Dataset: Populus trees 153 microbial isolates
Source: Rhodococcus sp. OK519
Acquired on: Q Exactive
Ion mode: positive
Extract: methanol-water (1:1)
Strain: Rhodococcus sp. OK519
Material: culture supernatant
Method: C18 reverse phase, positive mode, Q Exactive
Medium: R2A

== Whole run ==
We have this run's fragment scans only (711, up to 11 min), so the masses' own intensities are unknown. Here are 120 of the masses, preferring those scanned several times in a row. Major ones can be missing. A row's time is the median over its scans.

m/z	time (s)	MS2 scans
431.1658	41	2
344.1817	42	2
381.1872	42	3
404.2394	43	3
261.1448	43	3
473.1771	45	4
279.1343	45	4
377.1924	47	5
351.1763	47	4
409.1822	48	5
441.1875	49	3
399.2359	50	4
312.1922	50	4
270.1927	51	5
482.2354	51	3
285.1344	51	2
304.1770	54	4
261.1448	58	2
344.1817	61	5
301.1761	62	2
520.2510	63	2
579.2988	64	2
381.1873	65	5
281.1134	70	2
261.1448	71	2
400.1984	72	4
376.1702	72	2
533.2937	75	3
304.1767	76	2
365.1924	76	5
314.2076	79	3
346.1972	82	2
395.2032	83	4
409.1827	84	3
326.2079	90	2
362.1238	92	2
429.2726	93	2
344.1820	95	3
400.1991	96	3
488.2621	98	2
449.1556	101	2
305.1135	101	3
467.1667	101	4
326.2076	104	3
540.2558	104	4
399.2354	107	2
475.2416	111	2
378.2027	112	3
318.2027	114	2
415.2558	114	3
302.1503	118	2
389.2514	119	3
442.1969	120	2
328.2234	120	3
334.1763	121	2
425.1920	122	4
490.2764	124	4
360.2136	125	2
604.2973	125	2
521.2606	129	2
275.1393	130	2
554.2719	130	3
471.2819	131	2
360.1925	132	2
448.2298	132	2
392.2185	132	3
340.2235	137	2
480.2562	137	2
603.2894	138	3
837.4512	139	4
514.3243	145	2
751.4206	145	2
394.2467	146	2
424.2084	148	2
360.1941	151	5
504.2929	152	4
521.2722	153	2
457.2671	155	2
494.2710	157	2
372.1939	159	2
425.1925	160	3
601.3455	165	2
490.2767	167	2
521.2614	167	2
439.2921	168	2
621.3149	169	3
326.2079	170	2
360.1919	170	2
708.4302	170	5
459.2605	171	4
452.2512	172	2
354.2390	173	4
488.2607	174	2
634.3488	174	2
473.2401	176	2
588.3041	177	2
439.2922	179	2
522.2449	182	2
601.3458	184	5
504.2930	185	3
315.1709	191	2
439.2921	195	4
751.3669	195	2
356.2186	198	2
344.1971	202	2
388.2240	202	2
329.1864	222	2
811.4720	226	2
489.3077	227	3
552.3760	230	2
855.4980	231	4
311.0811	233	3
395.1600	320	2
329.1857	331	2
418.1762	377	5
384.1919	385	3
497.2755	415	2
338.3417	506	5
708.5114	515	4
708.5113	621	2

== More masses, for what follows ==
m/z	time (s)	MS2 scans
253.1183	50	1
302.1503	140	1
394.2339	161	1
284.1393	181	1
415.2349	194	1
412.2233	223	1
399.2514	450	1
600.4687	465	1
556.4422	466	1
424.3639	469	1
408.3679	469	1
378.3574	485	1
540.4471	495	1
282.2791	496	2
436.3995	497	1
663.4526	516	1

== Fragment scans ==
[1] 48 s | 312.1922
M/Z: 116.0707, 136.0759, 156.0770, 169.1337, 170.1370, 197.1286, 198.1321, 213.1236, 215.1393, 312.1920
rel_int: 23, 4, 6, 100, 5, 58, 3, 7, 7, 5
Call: [M+H]+ of C15H25N3O4; a weak lead is Pro-Val-Pro, CC(C)C(NC(=O)C1CCCN1)C(=O)N1CCCC1C(=O)O or something close to it. Confidence 0.52. Class: Carboxylic acids and derivatives.
Candidates for C15H25N3O4 [M+H]+, with the chance of each: Pro-Val-Pro, CC(C)C(NC(=O)C1CCCN1)C(=O)N1CCCC1C(=O)O 0.42; Val-pro-pro, CC(C)C(N)C(=O)N1CCCC1C(=O)N1CCCC1C(=O)O 0.11; something else 0.47
Peak formulas, by exact mass: 116.0707: C5H10NO2+ (C10H16N2O2 lost); 156.0770: C6H10N3O2+ (C9H16O2 lost); 169.1337: C9H17N2O+ (C6H9NO3 lost); 197.1286: C10H17N2O2+ (C5H9NO2 lost); 213.1236: C10H17N2O3+ (C5H9NO lost); 215.1393: C10H19N2O3+ (C5H7NO lost); 312.1920: C15H26N3O4+ (precursor)

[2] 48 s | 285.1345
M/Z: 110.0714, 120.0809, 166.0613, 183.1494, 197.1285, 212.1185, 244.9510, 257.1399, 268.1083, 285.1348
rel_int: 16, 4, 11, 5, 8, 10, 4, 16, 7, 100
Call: [M+H]+ of C15H16N4O2; a weak lead is CYCLO(-HIS-PHE), O=C1NC(Cc2cnc[nH]2)C(=O)NC1Cc1ccccc1 or something close to it. Confidence 0.62.
Peak formulas, by exact mass: 110.0714: C5H8N3+ (C10H9NO2 lost); 166.0613: C7H8N3O2+ (C8H9N lost); 212.1185: C13H14N3+ (C2H3NO2 lost); 257.1399: C14H17N4O+ (CO lost); 268.1083: C15H14N3O2+ (NH3 lost); 285.1348: C15H17N4O2+ (precursor)

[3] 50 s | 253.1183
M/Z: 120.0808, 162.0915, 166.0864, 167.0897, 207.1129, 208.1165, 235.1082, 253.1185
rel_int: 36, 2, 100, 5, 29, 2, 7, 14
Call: Formula C12H16N2O4, ion [M+H]+. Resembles Ser-phe (OCC(N)C(=O)NC(Cc1ccccc1)C(=O)O) but not peak for peak; possibly an isomer.
Peak formulas, by exact mass: 162.0915: C10H12NO+ (C2H5NO3 lost); 166.0864: C9H12NO2+ (C3H5NO2 lost); 207.1129: C11H15N2O2+ (CH2O2 lost); 235.1082: C12H15N2O3+ (H2O lost); 253.1185: C12H17N2O4+ (precursor)

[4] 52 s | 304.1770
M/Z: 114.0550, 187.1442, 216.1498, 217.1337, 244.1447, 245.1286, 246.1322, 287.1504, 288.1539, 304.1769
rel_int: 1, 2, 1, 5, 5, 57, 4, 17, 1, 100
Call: Likely N=C(N)NCCCC1NC(=O)C(Cc2ccccc2)NC1=O or a close isomer (C15H21N5O2, [M+H]+). Confidence 0.74. Class: Carboxylic acids and derivatives.
Peak formulas, by exact mass: 217.1337: C13H17N2O+ (C2H5N3O lost); 244.1447: C14H18N3O+ (CH4N2O lost); 245.1286: C14H17N2O2+ (CH5N3 lost); 287.1504: C15H19N4O2+ (NH3 lost); 304.1769: C15H22N5O2+ (precursor)

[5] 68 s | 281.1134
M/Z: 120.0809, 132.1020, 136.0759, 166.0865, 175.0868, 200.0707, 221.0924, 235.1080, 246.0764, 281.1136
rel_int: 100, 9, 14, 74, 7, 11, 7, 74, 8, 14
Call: Level 3: C13H16N2O5 | [M+H]+ | Asp-Phe or isomer | c1ccccc1CC(N=C(O)C(N)CC(=O)O)C(=O)O.
Peak formulas, by exact mass: 166.0865: C9H12NO2+ (C4H5NO3 lost); 175.0868: C10H11N2O+ (C3H6O4 lost); 200.0707: C12H10NO2+; 221.0924: C11H13N2O3+ (C2H4O2 lost); 235.1080: C12H15N2O3+ (CH2O2 lost); 246.0764: C13H12NO4+ (H2O + NH3 lost); 281.1136: C13H17N2O5+ (precursor)

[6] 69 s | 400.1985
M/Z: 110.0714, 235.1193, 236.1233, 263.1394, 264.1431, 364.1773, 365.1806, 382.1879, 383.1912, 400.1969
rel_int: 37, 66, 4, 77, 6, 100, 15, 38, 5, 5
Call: [M+H]+ of C20H25N5O4; a weak lead is NC(Cc1cnc[nH]1)C(=O)N1CCCC1C(=O)NC(Cc1ccccc1)C(=O)O or something close to it. Confidence 0.63. Class: Polypeptides.
Peak formulas, by exact mass: 110.0714: C5H8N3+; 235.1193: C11H15N4O2+ (C9H11NO2 lost); 263.1394: C14H19N2O3+ (C6H7N3O lost); 364.1773: C20H22N5O2+ (2 H2O lost); 382.1879: C20H24N5O3+ (H2O lost); 400.1969: C20H26N5O4+ (precursor)

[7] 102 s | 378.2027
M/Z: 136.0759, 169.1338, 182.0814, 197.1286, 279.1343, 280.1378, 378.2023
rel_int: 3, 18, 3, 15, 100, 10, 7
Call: [M+H]+ of C19H27N3O5; a weak lead is Val-Pro-Tyr, CC(C)C(N)C(=O)N1CCCC1C(=O)NC(Cc1ccc(O)cc1)C(=O)O or something close to it. Confidence 0.63.
Peak formulas, by exact mass: 169.1338: C9H17N2O+; 197.1286: C10H17N2O2+ (C9H11NO3 lost); 279.1343: C14H19N2O4+ (C5H9NO lost); 378.2023: C19H28N3O5+ (precursor)

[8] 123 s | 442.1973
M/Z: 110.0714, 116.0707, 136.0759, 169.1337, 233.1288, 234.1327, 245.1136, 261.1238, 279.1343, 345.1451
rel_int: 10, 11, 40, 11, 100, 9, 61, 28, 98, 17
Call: [M+H]+ of C23H27N3O6; a weak lead is Pro-Tyr-Tyr, O=C(O)C(Cc1ccc(O)cc1)NC(=O)C(Cc1ccc(O)cc1)NC(=O)C1CCCN1 or something close to it. Confidence 0.52.
Candidates for C23H27N3O6 [M+H]+, with the chance of each: Pro-Tyr-Tyr, O=C(O)C(Cc1ccc(O)cc1)NC(=O)C(Cc1ccc(O)cc1)NC(=O)C1CCCN1 0.38; something else 0.62
Peak formulas, by exact mass: 110.0714: C5H8N3+; 116.0707: C5H10NO2+; 136.0759: C8H10NO+; 169.1337: C9H17N2O+; 233.1288: C13H17N2O2+; 245.1136: C10H17N2O5+ (C13H11NO lost); 261.1238: C14H17N2O3+ (C9H11NO3 lost); 279.1343: C14H19N2O4+ (C9H9NO2 lost); 345.1451: C18H21N2O5+ (C5H7NO lost)

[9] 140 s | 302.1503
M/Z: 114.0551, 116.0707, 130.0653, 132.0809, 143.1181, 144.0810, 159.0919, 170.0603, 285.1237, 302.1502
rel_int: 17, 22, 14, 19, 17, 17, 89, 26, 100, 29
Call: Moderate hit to trp-pro, NC(Cc1c[nH]c2ccccc12)C(=O)N1CCCC1C(=O)O; C16H19N3O3 as [M+H]+. The formula is firmer than the structure.
Peak formulas, by exact mass: 132.0809: C9H10N+ (C7H10N2O3 lost); 144.0810: C10H10N+ (C6H10N2O3 lost); 159.0919: C10H11N2+ (C6H9NO3 lost); 170.0603: C11H8NO+ (C5H12N2O2 lost); 285.1237: C16H17N2O3+ (NH3 lost); 302.1502: C16H20N3O3+ (precursor)

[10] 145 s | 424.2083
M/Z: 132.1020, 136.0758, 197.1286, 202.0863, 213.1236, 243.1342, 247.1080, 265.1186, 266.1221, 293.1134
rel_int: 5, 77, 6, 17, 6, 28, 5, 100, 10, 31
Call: [M+H]+ of C20H29N3O7; a weak lead is Tyr-Leu-Glu, CC(C)CC(NC(=O)C(N)Cc1ccc(O)cc1)C(=O)NC(CCC(=O)O)C(=O)O or something close to it. Confidence 0.51.
Peak formulas, by exact mass: 132.1020: C6H14NO2+; 136.0758: C8H10NO+; 197.1286: C10H17N2O2+; 202.0863: C12H12NO2+; 213.1236: C10H17N2O3+; 243.1342: C11H19N2O4+ (C9H11NO3 lost); 247.1080: C13H15N2O3+ (C7H15NO4 lost); 265.1186: C13H17N2O4+ (C7H13NO3 lost); 293.1134: C14H17N2O5+ (C6H13NO2 lost)

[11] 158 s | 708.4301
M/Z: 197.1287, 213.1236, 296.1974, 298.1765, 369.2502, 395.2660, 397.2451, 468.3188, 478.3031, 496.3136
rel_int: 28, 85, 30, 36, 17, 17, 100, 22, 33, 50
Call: Likely CC(C)C(NC(=O)C(NC(=O)C1CCCN1C(=O)C(N)C(C)O)C(C)C)C(=O)NC(C(=O)N1CCCC1C(=O)N1CCCC1C(=O)O)C(C)C or a close isomer (C34H57N7O9, [M+H]+). Confidence 0.80.
Peak formulas, by exact mass: 197.1287: C10H17N2O2+; 213.1236: C10H17N2O3+; 296.1974: C15H26N3O3+; 369.2502: C18H33N4O4+; 395.2660: C20H35N4O4+; 496.3136: C24H42N5O6+

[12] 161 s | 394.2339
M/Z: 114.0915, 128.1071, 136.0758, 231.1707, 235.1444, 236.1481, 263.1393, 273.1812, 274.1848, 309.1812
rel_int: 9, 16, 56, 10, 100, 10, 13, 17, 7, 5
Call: [M+H]+ of C20H31N3O5; a weak lead is Tyr-Leu-Val, CC(C)CC(NC(=O)C(N)Cc1ccc(O)cc1)C(=O)NC(C(=O)O)C(C)C or something close to it. Confidence 0.50.
Peak formulas, by exact mass: 114.0915: C6H12NO+; 128.1071: C7H14NO+; 136.0758: C8H10NO+; 231.1707: C11H23N2O3+ (C9H9NO2 lost); 235.1444: C13H19N2O2+ (C7H13NO3 lost); 263.1393: C14H19N2O3+ (C6H13NO2 lost); 273.1812: C13H25N2O4+ (C7H7NO lost); 309.1812: C16H25N2O4+ (C4H7NO lost)

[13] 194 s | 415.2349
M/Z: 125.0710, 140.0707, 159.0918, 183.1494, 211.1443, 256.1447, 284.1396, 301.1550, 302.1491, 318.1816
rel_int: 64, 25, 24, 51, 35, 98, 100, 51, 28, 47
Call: [M+H]+ of C22H30N4O4; a weak lead is CCC(C)C(NC(=O)C(Cc1c[nH]c2ccccc12)NC(=O)C1CCCN1)C(=O)O or something close to it. Confidence 0.51.
Peak formulas, by exact mass: 125.0710: C6H9N2O+; 140.0707: C7H10NO2+; 159.0918: C10H11N2+; 183.1494: C10H19N2O+; 211.1443: C11H19N2O2+; 256.1447: C15H18N3O+ (C7H13NO3 lost); 284.1396: C16H18N3O2+ (C6H13NO2 lost); 301.1550: C17H21N2O3+ (C5H10N2O lost); 302.1491: C16H20N3O3+ (C6H11NO lost); 318.1816: C17H24N3O3+ (C5H7NO lost)

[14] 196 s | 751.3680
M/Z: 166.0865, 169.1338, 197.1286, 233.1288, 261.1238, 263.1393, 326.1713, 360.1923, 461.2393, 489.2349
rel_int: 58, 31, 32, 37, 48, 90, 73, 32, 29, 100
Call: Likely CC(C)C(NC(=O)C1CCCN1C(=O)C(N)Cc1ccc(O)cc1)C(=O)NC(CCC(=O)O)C(=O)N1CCCC1C(=O)NC(Cc1ccccc1)C(=O)O or a close isomer (C38H50N6O10, [M+H]+). Confidence 0.78.
Peak formulas, by exact mass: 166.0865: C9H12NO2+; 169.1338: C9H17N2O+; 197.1286: C10H17N2O2+; 233.1288: C13H17N2O2+; 261.1238: C14H17N2O3+; 263.1393: C14H19N2O3+; 326.1713: C15H24N3O5+; 360.1923: C19H26N3O4+; 489.2349: C24H33N4O7+

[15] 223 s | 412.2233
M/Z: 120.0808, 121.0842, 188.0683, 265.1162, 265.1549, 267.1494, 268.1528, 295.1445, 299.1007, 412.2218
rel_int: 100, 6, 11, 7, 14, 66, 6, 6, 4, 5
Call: Likely Phe-Phe-Val, CC(C)C(NC(=O)C(Cc1ccccc1)NC(=O)C(N)Cc1ccccc1)C(=O)O or a close isomer (C23H29N3O4, [M+H]+). Confidence 0.73.
Peak formulas, by exact mass: 265.1549: C14H21N2O3+ (C9H9NO lost); 267.1494: C17H19N2O+ (C6H11NO3 lost); 295.1445: C18H19N2O2+ (C5H11NO2 lost); 412.2218: C23H30N3O4+ (precursor)

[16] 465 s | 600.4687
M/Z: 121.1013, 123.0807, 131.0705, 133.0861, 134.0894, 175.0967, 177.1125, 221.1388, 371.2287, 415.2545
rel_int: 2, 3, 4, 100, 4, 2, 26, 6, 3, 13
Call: Likely Polidocanol, CCCCCCCCCCCCOCCOCCOCCOCCOCCOCCOCCOCCOCCO or a close isomer (C30H62O10, [M+NH4]+). Confidence 0.76.
Peak formulas, by exact mass: 133.0861: C6H13O3+; 177.1125: C8H17O4+; 221.1388: C10H21O5+; 415.2545: C18H39O10+ (C12H27N lost)

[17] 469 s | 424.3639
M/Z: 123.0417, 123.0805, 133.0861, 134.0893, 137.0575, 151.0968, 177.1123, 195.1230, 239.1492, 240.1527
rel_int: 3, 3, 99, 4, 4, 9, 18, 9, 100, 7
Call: Likely Laureth-5, CCCCCCCCCCCCOCCOCCOCCOCCOCCO or a close isomer (C22H46O6, [M+NH4]+). Confidence 0.79.
Candidates for C22H46O6 [M+NH4]+, with the chance of each: Laureth-5, CCCCCCCCCCCCOCCOCCOCCOCCOCCO 0.44; CCCCCCCCCCC(C)OCCOCCOCCOCCOCCO 0.17; CCCCCCCCCC(CC)OCCOCCOCCOCCOCCO 0.04; CCCCCCCC(CCCC)OCCOCCOCCOCCOCCO 0.03; something else 0.32
Peak formulas, by exact mass: 151.0968: C6H15O4+; 195.1230: C8H19O5+; 239.1492: C10H23O6+ (C12H27N lost)

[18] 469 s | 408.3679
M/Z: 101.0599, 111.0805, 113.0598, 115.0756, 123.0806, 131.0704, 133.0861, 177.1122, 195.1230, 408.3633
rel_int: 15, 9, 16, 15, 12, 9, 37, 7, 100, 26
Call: [M+NH4]+ of C22H46O5; a weak lead is 2-[2-[2-(2-tetradecoxyethoxy)ethoxy]ethoxy]ethanol, CCCCCCCCCCCCCCOCCOCCOCCOCCO or something close to it. Confidence 0.67.
Peak formulas, by exact mass: 101.0599: C5H9O2+; 111.0805: C7H11O+; 113.0598: C6H9O2+; 115.0756: C6H11O2+; 123.0806: C8H11O+; 131.0704: C6H11O3+; 195.1230: C8H19O5+

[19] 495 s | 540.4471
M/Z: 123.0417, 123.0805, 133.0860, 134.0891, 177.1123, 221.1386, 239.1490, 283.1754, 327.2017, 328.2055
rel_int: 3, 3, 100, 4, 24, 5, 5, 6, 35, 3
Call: [M+NH4]+ of C28H58O8; a weak lead is CCCCCCCCCCCCCCOCCOCCOCCOCCOCCOCCOCCO or something close to it. Confidence 0.51. Class: Organooxygen compounds.
Peak formulas, by exact mass: 239.1490: C10H23O6+; 283.1754: C12H27O7+; 327.2017: C14H31O8+

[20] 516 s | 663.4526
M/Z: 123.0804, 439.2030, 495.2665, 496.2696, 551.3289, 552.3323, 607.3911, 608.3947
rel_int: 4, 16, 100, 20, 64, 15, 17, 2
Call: [M+H]+ of C42H63O4P, probably Tris(2,4-di-tert-butylphenyl)phosphate, CC(C)(C)c1ccc(OP(=O)(Oc2ccc(C(C)(C)C)cc2C(C)(C)C)Oc2ccc(C(C)(C)C)cc2C(C)(C)C)c(C(C)(C)C)c1. Confidence 0.82.
Candidates for C42H63O4P [M+H]+, with the chance of each: Tris(2,4-di-tert-butylphenyl)phosphate, CC(C)(C)c1ccc(OP(=O)(Oc2ccc(C(C)(C)C)cc2C(C)(C)C)Oc2ccc(C(C)(C)C)cc2C(C)(C)C)c(C(C)(C)C)c1 0.82; something else 0.18
Peak formulas, by exact mass: 123.0804: C8H11O+; 439.2030: C26H32O4P+; 495.2665: C30H40O4P+ (C12H24 lost); 551.3289: C34H48O4P+ (C8H16 lost); 607.3911: C38H56O4P+ (C4H8 lost)

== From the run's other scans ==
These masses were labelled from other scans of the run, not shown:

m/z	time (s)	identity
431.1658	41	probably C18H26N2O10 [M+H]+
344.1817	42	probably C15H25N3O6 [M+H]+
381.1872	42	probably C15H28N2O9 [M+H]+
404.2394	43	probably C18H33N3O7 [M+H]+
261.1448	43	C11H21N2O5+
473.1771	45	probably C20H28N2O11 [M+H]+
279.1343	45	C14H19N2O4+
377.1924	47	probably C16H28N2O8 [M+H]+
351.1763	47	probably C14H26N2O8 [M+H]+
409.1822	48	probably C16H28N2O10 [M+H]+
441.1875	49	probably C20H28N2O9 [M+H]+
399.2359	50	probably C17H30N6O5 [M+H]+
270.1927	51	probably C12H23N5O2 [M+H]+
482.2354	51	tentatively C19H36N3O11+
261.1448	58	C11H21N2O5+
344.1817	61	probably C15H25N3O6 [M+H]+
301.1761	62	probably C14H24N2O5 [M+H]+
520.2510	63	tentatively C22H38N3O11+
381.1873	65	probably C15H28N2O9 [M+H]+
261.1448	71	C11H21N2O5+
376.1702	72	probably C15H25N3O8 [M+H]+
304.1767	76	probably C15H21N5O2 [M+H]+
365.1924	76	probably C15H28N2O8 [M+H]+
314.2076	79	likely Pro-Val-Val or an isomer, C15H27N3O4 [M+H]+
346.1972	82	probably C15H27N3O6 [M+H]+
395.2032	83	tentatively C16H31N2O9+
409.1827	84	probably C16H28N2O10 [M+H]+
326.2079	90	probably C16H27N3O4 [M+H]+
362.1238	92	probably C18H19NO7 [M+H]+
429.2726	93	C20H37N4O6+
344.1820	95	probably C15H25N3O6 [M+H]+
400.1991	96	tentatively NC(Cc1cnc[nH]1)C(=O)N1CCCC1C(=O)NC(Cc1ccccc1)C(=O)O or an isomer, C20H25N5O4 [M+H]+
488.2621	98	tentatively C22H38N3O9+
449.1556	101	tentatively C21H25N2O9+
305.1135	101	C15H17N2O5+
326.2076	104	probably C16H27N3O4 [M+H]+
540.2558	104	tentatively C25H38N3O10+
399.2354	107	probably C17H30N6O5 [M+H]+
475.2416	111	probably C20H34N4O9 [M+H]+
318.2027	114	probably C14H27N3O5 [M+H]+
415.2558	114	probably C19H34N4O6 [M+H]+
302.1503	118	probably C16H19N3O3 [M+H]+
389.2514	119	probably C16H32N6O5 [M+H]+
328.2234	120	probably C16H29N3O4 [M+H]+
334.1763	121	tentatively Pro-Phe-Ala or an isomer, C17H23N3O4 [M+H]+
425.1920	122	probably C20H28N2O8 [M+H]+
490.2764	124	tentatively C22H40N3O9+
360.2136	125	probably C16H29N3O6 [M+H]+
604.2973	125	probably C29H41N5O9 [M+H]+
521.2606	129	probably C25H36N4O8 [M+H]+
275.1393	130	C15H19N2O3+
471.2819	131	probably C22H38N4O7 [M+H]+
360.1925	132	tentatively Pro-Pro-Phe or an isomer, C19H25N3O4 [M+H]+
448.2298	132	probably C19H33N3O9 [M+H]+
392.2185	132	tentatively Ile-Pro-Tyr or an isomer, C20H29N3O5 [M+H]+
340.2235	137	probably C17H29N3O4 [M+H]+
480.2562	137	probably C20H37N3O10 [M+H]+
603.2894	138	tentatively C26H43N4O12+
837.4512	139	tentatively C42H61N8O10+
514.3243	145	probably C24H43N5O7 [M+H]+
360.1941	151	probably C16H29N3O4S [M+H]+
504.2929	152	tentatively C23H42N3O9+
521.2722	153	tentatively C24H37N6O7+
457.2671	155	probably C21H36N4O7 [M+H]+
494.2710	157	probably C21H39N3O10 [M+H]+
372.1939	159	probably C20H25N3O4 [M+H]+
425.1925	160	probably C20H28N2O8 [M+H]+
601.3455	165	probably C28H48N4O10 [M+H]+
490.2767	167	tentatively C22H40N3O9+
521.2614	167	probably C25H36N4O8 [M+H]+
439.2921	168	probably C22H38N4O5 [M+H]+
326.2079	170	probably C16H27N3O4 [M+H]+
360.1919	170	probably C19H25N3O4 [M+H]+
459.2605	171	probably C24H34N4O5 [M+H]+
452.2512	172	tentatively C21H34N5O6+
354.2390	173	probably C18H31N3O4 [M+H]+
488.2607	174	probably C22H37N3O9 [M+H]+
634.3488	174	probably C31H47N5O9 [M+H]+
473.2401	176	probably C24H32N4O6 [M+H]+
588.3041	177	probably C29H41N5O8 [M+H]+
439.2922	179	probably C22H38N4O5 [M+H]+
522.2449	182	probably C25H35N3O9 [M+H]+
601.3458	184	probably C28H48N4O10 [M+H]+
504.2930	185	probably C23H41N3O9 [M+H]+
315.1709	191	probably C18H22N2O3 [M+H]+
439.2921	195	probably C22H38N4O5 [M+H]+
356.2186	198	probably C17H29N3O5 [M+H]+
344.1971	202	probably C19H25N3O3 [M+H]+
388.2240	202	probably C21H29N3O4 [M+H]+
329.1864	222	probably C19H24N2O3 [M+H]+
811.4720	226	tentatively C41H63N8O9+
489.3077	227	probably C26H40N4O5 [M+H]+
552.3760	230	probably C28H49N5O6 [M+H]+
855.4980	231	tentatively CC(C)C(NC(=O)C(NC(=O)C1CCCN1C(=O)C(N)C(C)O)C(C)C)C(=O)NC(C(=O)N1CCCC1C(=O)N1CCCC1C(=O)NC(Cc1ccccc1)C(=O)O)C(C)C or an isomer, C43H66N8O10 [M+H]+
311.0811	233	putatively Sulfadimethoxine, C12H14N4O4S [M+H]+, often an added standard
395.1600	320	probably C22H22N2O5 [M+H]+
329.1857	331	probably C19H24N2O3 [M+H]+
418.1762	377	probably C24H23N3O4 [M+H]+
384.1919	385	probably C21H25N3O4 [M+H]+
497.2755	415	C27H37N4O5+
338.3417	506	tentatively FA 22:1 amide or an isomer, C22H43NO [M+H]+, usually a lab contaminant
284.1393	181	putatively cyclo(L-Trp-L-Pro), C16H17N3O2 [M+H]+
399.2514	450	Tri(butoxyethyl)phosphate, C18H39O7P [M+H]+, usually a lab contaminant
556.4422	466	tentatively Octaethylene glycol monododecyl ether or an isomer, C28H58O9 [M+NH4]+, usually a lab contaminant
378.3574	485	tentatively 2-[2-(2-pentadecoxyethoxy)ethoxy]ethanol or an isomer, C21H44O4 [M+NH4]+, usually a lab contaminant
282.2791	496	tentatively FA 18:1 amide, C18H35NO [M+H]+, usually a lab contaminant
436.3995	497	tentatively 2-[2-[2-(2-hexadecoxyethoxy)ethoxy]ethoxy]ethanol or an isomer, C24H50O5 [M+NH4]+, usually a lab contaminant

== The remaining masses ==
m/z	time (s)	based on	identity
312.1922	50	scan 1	tentatively Pro-Val-Pro or an isomer, C15H25N3O4 [M+H]+
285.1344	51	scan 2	tentatively CYCLO(-HIS-PHE) or an isomer, C15H16N4O2 [M+H]+
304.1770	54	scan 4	likely N=C(N)NCCCC1NC(=O)C(Cc2ccccc2)NC1=O or an isomer, C15H21N5O2 [M+H]+
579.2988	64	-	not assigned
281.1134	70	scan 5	tentatively Asp-Phe or an isomer, C13H16N2O5 [M+H]+
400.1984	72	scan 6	tentatively NC(Cc1cnc[nH]1)C(=O)N1CCCC1C(=O)NC(Cc1ccccc1)C(=O)O or an isomer, C20H25N5O4 [M+H]+
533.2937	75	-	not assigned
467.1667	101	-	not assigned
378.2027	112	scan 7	tentatively Val-Pro-Tyr or an isomer, C19H27N3O5 [M+H]+
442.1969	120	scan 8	tentatively Pro-Tyr-Tyr or an isomer, C23H27N3O6 [M+H]+
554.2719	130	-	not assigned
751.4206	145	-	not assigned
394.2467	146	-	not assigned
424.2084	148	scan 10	tentatively Tyr-Leu-Glu or an isomer, C20H29N3O7 [M+H]+
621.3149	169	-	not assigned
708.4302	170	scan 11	likely CC(C)C(NC(=O)C(NC(=O)C1CCCN1C(=O)C(N)C(C)O)C(C)C)C(=O)NC(C(=O)N1CCCC1C(=O)N1CCCC1C(=O)O)C(C)C or an isomer, C34H57N7O9 [M+H]+
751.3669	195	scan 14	likely CC(C)C(NC(=O)C1CCCN1C(=O)C(N)Cc1ccc(O)cc1)C(=O)NC(CCC(=O)O)C(=O)N1CCCC1C(=O)NC(Cc1ccccc1)C(=O)O or an isomer, C38H50N6O10 [M+H]+
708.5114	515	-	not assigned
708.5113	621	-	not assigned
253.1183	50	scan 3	tentatively Ser-phe or an isomer, C12H16N2O4 [M+H]+
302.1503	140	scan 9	tentatively trp-pro or an isomer, C16H19N3O3 [M+H]+
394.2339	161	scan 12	tentatively Tyr-Leu-Val or an isomer, C20H31N3O5 [M+H]+
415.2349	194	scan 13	tentatively CCC(C)C(NC(=O)C(Cc1c[nH]c2ccccc12)NC(=O)C1CCCN1)C(=O)O or an isomer, C22H30N4O4 [M+H]+
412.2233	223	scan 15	likely Phe-Phe-Val or an isomer, C23H29N3O4 [M+H]+
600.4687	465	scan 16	likely Polidocanol or an isomer, C30H62O10 [M+NH4]+, usually a lab contaminant
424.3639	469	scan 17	likely Laureth-5 or an isomer, C22H46O6 [M+NH4]+, usually a lab contaminant
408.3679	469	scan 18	tentatively 2-[2-[2-(2-tetradecoxyethoxy)ethoxy]ethoxy]ethanol or an isomer, C22H46O5 [M+NH4]+, usually a lab contaminant
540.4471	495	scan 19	tentatively CCCCCCCCCCCCCCOCCOCCOCCOCCOCCOCCOCCO or an isomer, C28H58O8 [M+NH4]+, usually a lab contaminant
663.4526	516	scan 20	likely Tris(2,4-di-tert-butylphenyl)phosphate, C42H63O4P [M+H]+, usually a lab contaminant

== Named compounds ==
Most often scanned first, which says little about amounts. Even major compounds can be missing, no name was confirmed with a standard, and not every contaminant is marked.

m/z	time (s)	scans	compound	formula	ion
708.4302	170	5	likely CC(C)C(NC(=O)C(NC(=O)C1CCCN1C(=O)C(N)C(C)O)C(C)C)C(=O)NC(C(=O)N1CCCC1C(=O)N1CCCC1C(=O)O)C(C)C or an isomer	C34H57N7O9	[M+H]+
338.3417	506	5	tentatively FA 22:1 amide or an isomer, usually a lab contaminant	C22H43NO	[M+H]+
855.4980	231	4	tentatively CC(C)C(NC(=O)C(NC(=O)C1CCCN1C(=O)C(N)C(C)O)C(C)C)C(=O)NC(C(=O)N1CCCC1C(=O)N1CCCC1C(=O)NC(Cc1ccccc1)C(=O)O)C(C)C or an isomer	C43H66N8O10	[M+H]+
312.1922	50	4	tentatively Pro-Val-Pro or an isomer	C15H25N3O4	[M+H]+
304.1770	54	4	likely N=C(N)NCCCC1NC(=O)C(Cc2ccccc2)NC1=O or an isomer	C15H21N5O2	[M+H]+
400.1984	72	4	tentatively NC(Cc1cnc[nH]1)C(=O)N1CCCC1C(=O)NC(Cc1ccccc1)C(=O)O or an isomer	C20H25N5O4	[M+H]+
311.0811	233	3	putatively Sulfadimethoxine, often an added standard	C12H14N4O4S	[M+H]+
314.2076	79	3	likely Pro-Val-Val or an isomer	C15H27N3O4	[M+H]+
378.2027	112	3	tentatively Val-Pro-Tyr or an isomer	C19H27N3O5	[M+H]+
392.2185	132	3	tentatively Ile-Pro-Tyr or an isomer	C20H29N3O5	[M+H]+
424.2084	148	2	tentatively Tyr-Leu-Glu or an isomer	C20H29N3O7	[M+H]+
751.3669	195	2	likely CC(C)C(NC(=O)C1CCCN1C(=O)C(N)Cc1ccc(O)cc1)C(=O)NC(CCC(=O)O)C(=O)N1CCCC1C(=O)NC(Cc1ccccc1)C(=O)O or an isomer	C38H50N6O10	[M+H]+
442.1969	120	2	tentatively Pro-Tyr-Tyr or an isomer	C23H27N3O6	[M+H]+
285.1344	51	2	tentatively CYCLO(-HIS-PHE) or an isomer	C15H16N4O2	[M+H]+
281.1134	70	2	tentatively Asp-Phe or an isomer	C13H16N2O5	[M+H]+
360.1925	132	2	tentatively Pro-Pro-Phe or an isomer	C19H25N3O4	[M+H]+
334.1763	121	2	tentatively Pro-Phe-Ala or an isomer	C17H23N3O4	[M+H]+
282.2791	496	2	tentatively FA 18:1 amide, usually a lab contaminant	C18H35NO	[M+H]+
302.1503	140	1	tentatively trp-pro or an isomer	C16H19N3O3	[M+H]+
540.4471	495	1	tentatively CCCCCCCCCCCCCCOCCOCCOCCOCCOCCOCCOCCO or an isomer, usually a lab contaminant	C28H58O8	[M+NH4]+
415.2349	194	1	tentatively CCC(C)C(NC(=O)C(Cc1c[nH]c2ccccc12)NC(=O)C1CCCN1)C(=O)O or an isomer	C22H30N4O4	[M+H]+
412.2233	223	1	likely Phe-Phe-Val or an isomer	C23H29N3O4	[M+H]+
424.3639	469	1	likely Laureth-5 or an isomer, usually a lab contaminant	C22H46O6	[M+NH4]+
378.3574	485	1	tentatively 2-[2-(2-pentadecoxyethoxy)ethoxy]ethanol or an isomer, usually a lab contaminant	C21H44O4	[M+NH4]+
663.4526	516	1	likely Tris(2,4-di-tert-butylphenyl)phosphate, usually a lab contaminant	C42H63O4P	[M+H]+
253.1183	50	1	tentatively Ser-phe or an isomer	C12H16N2O4	[M+H]+
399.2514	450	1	Tri(butoxyethyl)phosphate, usually a lab contaminant	C18H39O7P	[M+H]+
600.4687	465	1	likely Polidocanol or an isomer, usually a lab contaminant	C30H62O10	[M+NH4]+
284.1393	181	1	putatively cyclo(L-Trp-L-Pro)	C16H17N3O2	[M+H]+
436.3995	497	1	tentatively 2-[2-[2-(2-hexadecoxyethoxy)ethoxy]ethoxy]ethanol or an isomer, usually a lab contaminant	C24H50O5	[M+NH4]+
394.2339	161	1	tentatively Tyr-Leu-Val or an isomer	C20H31N3O5	[M+H]+
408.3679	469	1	tentatively 2-[2-[2-(2-tetradecoxyethoxy)ethoxy]ethoxy]ethanol or an isomer, usually a lab contaminant	C22H46O5	[M+NH4]+
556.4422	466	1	tentatively Octaethylene glycol monododecyl ether or an isomer, usually a lab contaminant	C28H58O9	[M+NH4]+